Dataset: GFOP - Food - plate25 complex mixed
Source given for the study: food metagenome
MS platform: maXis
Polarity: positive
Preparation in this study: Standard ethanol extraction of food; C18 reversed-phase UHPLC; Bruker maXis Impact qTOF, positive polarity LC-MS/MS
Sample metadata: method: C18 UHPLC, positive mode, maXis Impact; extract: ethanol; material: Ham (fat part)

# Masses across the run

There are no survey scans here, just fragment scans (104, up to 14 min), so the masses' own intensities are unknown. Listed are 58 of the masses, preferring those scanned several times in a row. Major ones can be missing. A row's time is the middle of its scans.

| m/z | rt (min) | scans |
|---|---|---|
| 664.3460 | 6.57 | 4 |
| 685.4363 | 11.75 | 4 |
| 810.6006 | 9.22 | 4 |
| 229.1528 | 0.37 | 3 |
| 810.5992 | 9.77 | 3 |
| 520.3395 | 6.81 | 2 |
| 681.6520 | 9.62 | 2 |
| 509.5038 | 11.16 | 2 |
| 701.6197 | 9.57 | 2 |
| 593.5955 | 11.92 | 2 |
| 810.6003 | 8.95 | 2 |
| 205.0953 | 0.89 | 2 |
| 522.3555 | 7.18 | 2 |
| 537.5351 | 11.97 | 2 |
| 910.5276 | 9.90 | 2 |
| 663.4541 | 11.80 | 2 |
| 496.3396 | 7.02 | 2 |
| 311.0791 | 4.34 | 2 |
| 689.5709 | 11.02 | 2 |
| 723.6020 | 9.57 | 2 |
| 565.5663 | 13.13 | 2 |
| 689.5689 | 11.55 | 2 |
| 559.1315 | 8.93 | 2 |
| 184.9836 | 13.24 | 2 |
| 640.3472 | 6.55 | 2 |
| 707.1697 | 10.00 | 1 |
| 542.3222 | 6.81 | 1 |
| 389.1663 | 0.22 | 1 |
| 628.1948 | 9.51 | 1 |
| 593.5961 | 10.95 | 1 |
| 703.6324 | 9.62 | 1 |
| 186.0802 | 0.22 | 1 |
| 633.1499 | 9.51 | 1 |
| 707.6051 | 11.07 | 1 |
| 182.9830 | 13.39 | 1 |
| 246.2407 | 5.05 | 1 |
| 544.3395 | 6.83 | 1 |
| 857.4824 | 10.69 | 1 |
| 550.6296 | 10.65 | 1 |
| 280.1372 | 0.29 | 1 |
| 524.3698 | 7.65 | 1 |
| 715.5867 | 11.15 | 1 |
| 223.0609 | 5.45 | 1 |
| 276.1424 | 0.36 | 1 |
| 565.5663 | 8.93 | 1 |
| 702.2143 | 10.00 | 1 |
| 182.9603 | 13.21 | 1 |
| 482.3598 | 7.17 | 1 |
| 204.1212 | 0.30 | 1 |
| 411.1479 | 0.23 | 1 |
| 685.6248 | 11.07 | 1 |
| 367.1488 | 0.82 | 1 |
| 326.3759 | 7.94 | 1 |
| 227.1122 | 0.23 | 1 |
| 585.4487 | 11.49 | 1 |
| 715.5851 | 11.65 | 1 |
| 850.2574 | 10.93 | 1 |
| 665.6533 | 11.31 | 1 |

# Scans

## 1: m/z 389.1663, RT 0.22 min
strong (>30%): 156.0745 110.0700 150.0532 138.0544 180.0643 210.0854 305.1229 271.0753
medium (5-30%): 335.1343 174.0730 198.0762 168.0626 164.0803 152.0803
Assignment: C15H25N4O8+; most likely C15H24N4O8 as [M+H]+. No structure assigned. Confidence 0.98.
Candidates for C15H24N4O8 [M+H]+, with the chance of each:
  O=C(CCNCC(=O)C(O)C(O)C(O)CO)NC(Cc1cnc[nH]1)C(=O)O (in silico): 0.17
  O=C(CCNCC1(O)OC(CO)C(O)C1O)NC(Cc1cnc[nH]1)C(=O)O (in silico): 0.03
  none of these: 0.80
Assigned peaks:
  110.0700 C5H8N3+
  138.0544 C7H8NO2+
  150.0532 C8H8NO2+
  152.0803 C7H10N3O+
  156.0745 C6H10N3O2+
  164.0803 C8H10N3O+
  168.0626 C6H8N4O2+•
  180.0643 C9H10NO3+
  198.0762 C12H10N2O+•
  210.0854 C9H12N3O3+
  305.1229 C14H17N4O4+

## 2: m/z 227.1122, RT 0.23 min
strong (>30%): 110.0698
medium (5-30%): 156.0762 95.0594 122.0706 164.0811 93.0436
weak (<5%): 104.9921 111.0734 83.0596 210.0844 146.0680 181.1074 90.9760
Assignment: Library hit: Carnosine; C9H14N4O3; [M+H]+; NCCC(=O)NC(Cc1cnc[nH]1)C(=O)O.
Assigned peaks:
  83.0596 C4H7N2+ (*Cc1cnc[nH]1)
  93.0436 C5H5N2+
  95.0594 C5H7N2+
  110.0698 C5H8N3+ histidine immonium
  122.0706 C6H8N3+
  164.0811 C8H10N3O+
  181.1074 C8H13N4O+
  210.0844 C9H12N3O3+

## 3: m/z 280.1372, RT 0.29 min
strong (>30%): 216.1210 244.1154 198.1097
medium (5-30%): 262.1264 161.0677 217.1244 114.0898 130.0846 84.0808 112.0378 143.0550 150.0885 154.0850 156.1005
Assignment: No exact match. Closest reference: a known compound, CC(C)(C)C(N)C(=O)OCC(=O)C(O)C(O)C(O)CO ([M+H]+ 294.1547), shifted by -14.0157 (-CH2). Formula C11H21NO7, [M+H]+. The formula is firmer than the structure.
Assigned peaks:
  84.0808 C5H10N+
  114.0898 C6H12NO+
  130.0846 C6H12NO2+
  154.0850 C8H12NO2+
  156.1005 C8H14NO2+
  198.1097 C10H16NO3+
  216.1210 C10H18NO4+
  244.1154 C11H18NO5+
  262.1264 C11H20NO6+

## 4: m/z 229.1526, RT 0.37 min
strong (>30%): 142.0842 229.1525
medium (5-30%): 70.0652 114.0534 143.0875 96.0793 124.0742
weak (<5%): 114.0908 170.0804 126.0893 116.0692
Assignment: [M]+ of C11H21N2O3; best candidate, uncertain: Tmap, CC(C(=O)N1CCCC1C(=O)[O-])[N+](C)(C)C. Confidence 0.69.
Candidates, with the chance of each:
  Tmap, CC(C(=O)N1CCCC1C(=O)[O-])[N+](C)(C)C as [M]+: 0.69
  C[N+](C)(C)CCC(=O)N1CCCC1C(=O)O as [M]+ (in silico): 0.03
  none of these: 0.28
Assigned peaks:
  70.0652 C4H8N+
  96.0793 C6H10N+
  114.0534 C5H8NO2+
  114.0908 C6H12NO+
  124.0742 C7H10NO+
  142.0842 C7H12NO2+
  229.1525 C11H21N2O3+ (precursor)

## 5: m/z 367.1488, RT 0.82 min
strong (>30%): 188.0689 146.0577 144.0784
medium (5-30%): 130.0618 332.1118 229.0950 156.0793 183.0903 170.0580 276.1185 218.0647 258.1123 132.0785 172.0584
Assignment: C17H22N2O7, [M+H]+: 1-beta-D-Glucopyranosyl-L-tryptophan or an isomer (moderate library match). NC(Cc1cn(C2OC(CO)C(O)C(O)C2O)c2ccccc12)C(=O)O.
Assigned peaks:
  132.0785 C9H10N+
  144.0784 C10H10N+
  146.0577 C9H8NO+
  156.0793 C11H10N+
  170.0580 C11H8NO+
  172.0584 C7H10NO4+
  183.0903 C12H11N2+
  188.0689 C11H10NO2+
  218.0647 C8H12NO6+
  229.0950 C13H13N2O2+
  276.1185 C15H18NO4+
  332.1118 C17H18NO6+

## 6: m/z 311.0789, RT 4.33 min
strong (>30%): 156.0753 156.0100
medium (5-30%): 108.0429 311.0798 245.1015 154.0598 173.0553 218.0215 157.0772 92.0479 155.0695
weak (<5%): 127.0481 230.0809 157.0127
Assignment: Likely Sulfadimethoxine, COc1cc(NS(=O)(=O)c2ccc(N)cc2)nc(OC)n1 (C12H14N4O4S, [M+H]+). Confidence 0.79.
Candidates for C12H14N4O4S [M+H]+, with the chance of each:
  Sulfadimethoxine, COc1cc(NS(=O)(=O)c2ccc(N)cc2)nc(OC)n1: 0.79
  sulphamoprine, COc1cc(OC)nc(NS(=O)(=O)c2ccc(N)cc2)n1: 0.09
  Sulfadoxine, COc1ncnc(NS(=O)(=O)c2ccc(N)cc2)c1OC: 0.05
  none of these: 0.07
Assigned peaks:
  92.0479 C6H6N+ (*c1ccc(N)cc1)
  108.0429 C6H6NO+
  127.0481 C5H7N2O2+
  154.0598 C6H8N3O2+ (*Nc1cc(OC)nc(OC)n1)
  155.0695 C8H11O3+
  156.0100 C6H6NO2S+ (*S(=O)(=O)c1ccc(N)cc1)
  156.0753 C6H10N3O2+ (*Nc1cc(OC)nc(OC)n1)
  218.0215 C6H8N3O4S+ (*S(=O)(=O)Nc1cc(OC)nc(OC)n1)
  245.1015 C12H13N4O2+
  311.0798 C12H15N4O4S+ (precursor)

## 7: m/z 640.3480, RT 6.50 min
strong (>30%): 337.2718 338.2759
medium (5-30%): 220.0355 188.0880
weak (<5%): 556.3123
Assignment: C29H55NO12P+; most likely C29H54NO12P as [M+H]+. No structure assigned. Confidence 0.99.
Candidates for C29H54NO12P [M+H]+, with the chance of each:
  CCCCCC=CCC=CCCCCCCCC(=O)OC(CO)COP(=O)(O)OCCNCC1(O)OCC(O)C(O)C1O: 0.19
  CCCCCC=CCC=CCCCCCCCC(=O)OCC(O)COP(=O)(O)OCCNCC1(O)OCC(O)C(O)C1O: 0.18
  none of these: 0.63
Assigned peaks:
  220.0355 C7H11NO5P+
  337.2718 C21H37O3+

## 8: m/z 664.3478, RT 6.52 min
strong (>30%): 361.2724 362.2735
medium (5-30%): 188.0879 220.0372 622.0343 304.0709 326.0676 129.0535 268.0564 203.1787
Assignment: C31H55NO12P+; most likely C31H54NO12P as [M+H]+. No structure assigned. Confidence 0.88.
Candidates for C31H54NO12P [M+H]+, with the chance of each:
  CCCCCC=CCC=CCC=CCC=CCCCC(=O)OC(CO)COP(=O)(O)OCCNCC1(O)OCC(O)C(O)C1O (in silico): 0.15
  CCCCCC=CCC=CCC=CCC=CCCCC(=O)OCC(O)COP(=O)(O)OCCNCC1(O)OCC(O)C(O)C1O (in silico): 0.06
  none of these: 0.79
Assigned peaks:
  129.0535 C6H9O3+
  203.1787 C15H23+

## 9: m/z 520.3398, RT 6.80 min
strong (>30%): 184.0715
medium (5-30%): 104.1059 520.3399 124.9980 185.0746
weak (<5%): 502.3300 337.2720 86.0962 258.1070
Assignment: Lipid: LPC 18:2 (C26H50NO7P, [M+H]+).
Assigned peaks:
  104.1059 C5H14NO+
  124.9980 C2H6O4P+
  184.0715 C5H15NO4P+
  520.3399 C26H51NO7P+ (precursor)

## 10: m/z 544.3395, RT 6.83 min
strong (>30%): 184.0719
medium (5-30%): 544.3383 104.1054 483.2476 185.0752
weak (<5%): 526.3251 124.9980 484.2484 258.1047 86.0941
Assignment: Lipid: LPC 20:4 (C28H50NO7P, [M+H]+). The chain is known only by its carbons and double bonds.
Assigned peaks:
  104.1054 C5H14NO+
  124.9980 C2H6O4P+
  184.0719 C5H15NO4P+
  526.3251 C28H49NO6P+
  544.3383 C28H51NO7P+ (precursor)

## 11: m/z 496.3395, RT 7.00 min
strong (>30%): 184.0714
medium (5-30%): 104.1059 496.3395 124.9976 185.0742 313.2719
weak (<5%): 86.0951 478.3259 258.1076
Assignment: LPC 16:0, C24H50NO7P, [M+H]+; lysophosphatidylcholine by its class-specific fragments. Branching and the place of the chain on the backbone are not determined.
Assigned peaks:
  104.1059 C5H14NO+
  124.9976 C2H6O4P+
  184.0714 C5H15NO4P+
  313.2719 C19H37O3+
  496.3395 C24H51NO7P+ (precursor)

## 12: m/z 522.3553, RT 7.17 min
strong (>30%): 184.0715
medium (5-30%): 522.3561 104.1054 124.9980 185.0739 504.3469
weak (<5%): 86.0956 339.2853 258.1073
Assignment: Fragments are those of a lysophosphatidylcholine. Mass fits LPC 18:1, C26H52NO7P, as [M+H]+.
Assigned peaks:
  86.0956 C5H12N+
  104.1054 C5H14NO+
  124.9980 C2H6O4P+
  184.0715 C5H15NO4P+
  339.2853 C21H39O3+
  522.3561 C26H53NO7P+ (precursor)

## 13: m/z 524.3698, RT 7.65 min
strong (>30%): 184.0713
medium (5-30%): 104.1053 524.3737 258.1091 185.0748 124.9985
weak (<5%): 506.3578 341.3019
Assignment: LPC 18:0, C26H54NO7P, [M+H]+; lysophosphatidylcholine by its class-specific fragments. Branching and the place of the chain on the backbone are not determined.
Assigned peaks:
  104.1053 C5H14NO+
  124.9985 C2H6O4P+
  184.0713 C5H15NO4P+
  341.3019 C21H41O3+
  506.3578 C26H53NO6P+

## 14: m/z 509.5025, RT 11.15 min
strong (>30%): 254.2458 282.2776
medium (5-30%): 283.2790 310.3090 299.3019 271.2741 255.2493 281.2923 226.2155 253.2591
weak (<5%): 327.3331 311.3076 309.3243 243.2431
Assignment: [M+H]+ of C32H64N2O2; a weak lead is N-[2-(tetradecanoylamino)ethyl]hexadecanamide, CCCCCCCCCCCCCCCC(=O)NCCNC(=O)CCCCCCCCCCCCC or something close to it. Confidence 0.50.
Assigned peaks:
  226.2155 C14H28NO+
  254.2458 C16H32NO+
  281.2923 C18H37N2+
  282.2776 C18H36NO+
  299.3019 C18H39N2O+
  310.3090 C20H40NO+

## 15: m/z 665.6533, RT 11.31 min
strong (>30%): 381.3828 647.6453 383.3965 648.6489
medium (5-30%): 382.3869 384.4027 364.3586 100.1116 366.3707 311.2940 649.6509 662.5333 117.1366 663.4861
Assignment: C42H85N2O3+; most likely C42H84N2O3 as [M+H]+. No structure assigned.

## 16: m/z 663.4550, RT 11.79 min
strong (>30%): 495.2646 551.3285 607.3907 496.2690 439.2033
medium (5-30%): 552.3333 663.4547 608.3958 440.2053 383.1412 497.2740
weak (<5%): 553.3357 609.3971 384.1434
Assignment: Likely Tris(2,4-di-tert-butylphenyl)phosphate, CC(C)(C)c1ccc(OP(=O)(Oc2ccc(C(C)(C)C)cc2C(C)(C)C)Oc2ccc(C(C)(C)C)cc2C(C)(C)C)c(C(C)(C)C)c1 (C42H63O4P, [M+H]+).

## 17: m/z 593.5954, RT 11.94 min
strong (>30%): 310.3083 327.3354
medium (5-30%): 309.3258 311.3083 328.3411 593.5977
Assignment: [M+H]+ of C38H76N2O2; a weak lead is CCCCCCCCCCCCCCCCCC(=O)NCCNC(=O)CCCCCCCCCCCCCCCCC or something close to it. Confidence 0.68. Class: Fatty Acyls.
Assigned peaks:
  310.3083 C20H40NO+
  327.3354 C20H43N2O+
  593.5977 C38H77N2O2+ (precursor)

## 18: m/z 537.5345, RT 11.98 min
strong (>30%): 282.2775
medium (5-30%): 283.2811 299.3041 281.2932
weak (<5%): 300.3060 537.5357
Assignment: [M+H]+ of C34H68N2O2; a weak lead is N-[2-(hexadecanoylamino)ethyl]hexadecanamide, CCCCCCCCCCCCCCCC(=O)NCCNC(=O)CCCCCCCCCCCCCCC or something close to it. Confidence 0.68.
Assigned peaks:
  281.2932 C18H37N2+
  282.2775 C18H36NO+
  299.3041 C18H39N2O+
  537.5357 C34H69N2O2+ (precursor)

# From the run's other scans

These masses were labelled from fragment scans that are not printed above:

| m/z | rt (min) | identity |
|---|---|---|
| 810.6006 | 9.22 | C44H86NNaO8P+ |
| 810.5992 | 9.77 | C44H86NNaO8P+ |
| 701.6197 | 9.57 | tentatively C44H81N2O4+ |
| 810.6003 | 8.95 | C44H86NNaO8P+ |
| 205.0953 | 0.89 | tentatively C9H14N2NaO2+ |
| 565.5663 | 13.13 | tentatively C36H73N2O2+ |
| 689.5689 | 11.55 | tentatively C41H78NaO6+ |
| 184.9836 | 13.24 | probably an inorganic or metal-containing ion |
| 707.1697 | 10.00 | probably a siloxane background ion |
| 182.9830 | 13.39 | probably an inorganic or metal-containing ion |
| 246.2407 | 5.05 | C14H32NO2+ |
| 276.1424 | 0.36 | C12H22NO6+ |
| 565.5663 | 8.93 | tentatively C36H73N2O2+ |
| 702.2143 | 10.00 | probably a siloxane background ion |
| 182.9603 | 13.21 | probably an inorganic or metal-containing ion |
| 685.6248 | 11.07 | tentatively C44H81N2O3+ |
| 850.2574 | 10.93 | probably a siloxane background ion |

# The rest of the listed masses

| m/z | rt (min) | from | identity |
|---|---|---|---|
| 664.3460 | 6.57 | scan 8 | probably C31H54NO12P [M+H]+ |
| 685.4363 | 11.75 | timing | probably [M+Na]+ of the molecule that gives 663.4541 (likely Tris(2,4-di-tert-butylphenyl)phosphate), usually a lab contaminant |
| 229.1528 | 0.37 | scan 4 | tentatively Tmap, C11H21N2O3 [M]+ |
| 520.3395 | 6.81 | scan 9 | LPC 18:2, C26H50NO7P [M+H]+ |
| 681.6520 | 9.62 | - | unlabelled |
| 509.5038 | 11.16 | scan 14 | tentatively N-[2-(tetradecanoylamino)ethyl]hexadecanamide or an isomer, C32H64N2O2 [M+H]+, usually a lab contaminant |
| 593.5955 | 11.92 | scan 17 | tentatively CCCCCCCCCCCCCCCCCC(=O)NCCNC(=O)CCCCCCCCCCCCCCCCC or an isomer, C38H76N2O2 [M+H]+, usually a lab contaminant |
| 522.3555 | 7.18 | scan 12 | LPC 18:1, C26H52NO7P [M+H]+ |
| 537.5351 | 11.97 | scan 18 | tentatively N-[2-(hexadecanoylamino)ethyl]hexadecanamide or an isomer, C34H68N2O2 [M+H]+, usually a lab contaminant |
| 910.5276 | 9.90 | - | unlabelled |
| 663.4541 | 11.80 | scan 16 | likely Tris(2,4-di-tert-butylphenyl)phosphate, C42H63O4P [M+H]+, usually a lab contaminant |
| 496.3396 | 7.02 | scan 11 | LPC 16:0, C24H50NO7P [M+H]+ |
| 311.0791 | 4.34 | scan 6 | likely Sulfadimethoxine, C12H14N4O4S [M+H]+, often an added standard |
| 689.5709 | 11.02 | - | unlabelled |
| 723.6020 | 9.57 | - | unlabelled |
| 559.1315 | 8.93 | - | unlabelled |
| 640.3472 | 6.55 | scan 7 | probably C29H54NO12P [M+H]+ |
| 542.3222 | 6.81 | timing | probably [M+Na]+ of the molecule that gives 520.3395 (LPC 18:2) |
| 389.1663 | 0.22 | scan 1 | probably C15H24N4O8 [M+H]+ |
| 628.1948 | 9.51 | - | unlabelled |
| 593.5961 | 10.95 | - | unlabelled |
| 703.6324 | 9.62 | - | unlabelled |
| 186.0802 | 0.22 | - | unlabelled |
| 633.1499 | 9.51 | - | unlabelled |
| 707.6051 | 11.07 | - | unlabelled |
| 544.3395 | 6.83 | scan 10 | LPC 20:4, C28H50NO7P [M+H]+ |
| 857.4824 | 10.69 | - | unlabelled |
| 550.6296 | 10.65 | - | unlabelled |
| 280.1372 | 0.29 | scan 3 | probably C11H21NO7 [M+H]+ |
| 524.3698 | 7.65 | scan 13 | LPC 18:0, C26H54NO7P [M+H]+ |
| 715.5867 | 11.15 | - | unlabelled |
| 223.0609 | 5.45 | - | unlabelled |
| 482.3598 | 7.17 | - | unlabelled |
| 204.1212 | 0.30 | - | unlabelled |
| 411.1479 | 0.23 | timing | probably [M+Na]+ of the molecule that gives 389.1663 (C15H24N4O8) |
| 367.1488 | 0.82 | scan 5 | tentatively 1-beta-D-Glucopyranosyl-L-tryptophan or an isomer, C17H22N2O7 [M+H]+ |
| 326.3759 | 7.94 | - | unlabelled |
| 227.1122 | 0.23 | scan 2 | putatively Carnosine, C9H14N4O3 [M+H]+ |
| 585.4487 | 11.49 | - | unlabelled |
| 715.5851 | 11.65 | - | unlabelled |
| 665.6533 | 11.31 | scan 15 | probably C42H84N2O3 [M+H]+ |

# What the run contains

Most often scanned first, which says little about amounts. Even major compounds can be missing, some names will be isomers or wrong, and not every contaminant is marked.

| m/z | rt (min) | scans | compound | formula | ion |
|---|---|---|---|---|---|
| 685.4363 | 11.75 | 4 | likely Tris(2,4-di-tert-butylphenyl)phosphate, usually a lab contaminant | C42H63O4P | probably [M+Na]+ |
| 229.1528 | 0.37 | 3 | tentatively Tmap | C11H21N2O3 | [M]+ |
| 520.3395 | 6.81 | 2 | LPC 18:2 | C26H50NO7P | [M+H]+ |
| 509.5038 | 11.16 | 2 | tentatively N-[2-(tetradecanoylamino)ethyl]hexadecanamide or an isomer, usually a lab contaminant | C32H64N2O2 | [M+H]+ |
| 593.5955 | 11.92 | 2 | tentatively CCCCCCCCCCCCCCCCCC(=O)NCCNC(=O)CCCCCCCCCCCCCCCCC or an isomer, usually a lab contaminant | C38H76N2O2 | [M+H]+ |
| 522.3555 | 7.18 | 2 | LPC 18:1 | C26H52NO7P | [M+H]+ |
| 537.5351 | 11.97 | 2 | tentatively N-[2-(hexadecanoylamino)ethyl]hexadecanamide or an isomer, usually a lab contaminant | C34H68N2O2 | [M+H]+ |
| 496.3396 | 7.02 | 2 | LPC 16:0 | C24H50NO7P | [M+H]+ |
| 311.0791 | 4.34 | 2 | likely Sulfadimethoxine, often an added standard | C12H14N4O4S | [M+H]+ |
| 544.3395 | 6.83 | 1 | LPC 20:4 | C28H50NO7P | [M+H]+ |
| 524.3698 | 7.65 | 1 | LPC 18:0 | C26H54NO7P | [M+H]+ |
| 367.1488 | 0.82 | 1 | tentatively 1-beta-D-Glucopyranosyl-L-tryptophan or an isomer | C17H22N2O7 | [M+H]+ |
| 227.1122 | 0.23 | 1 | putatively Carnosine | C9H14N4O3 | [M+H]+ |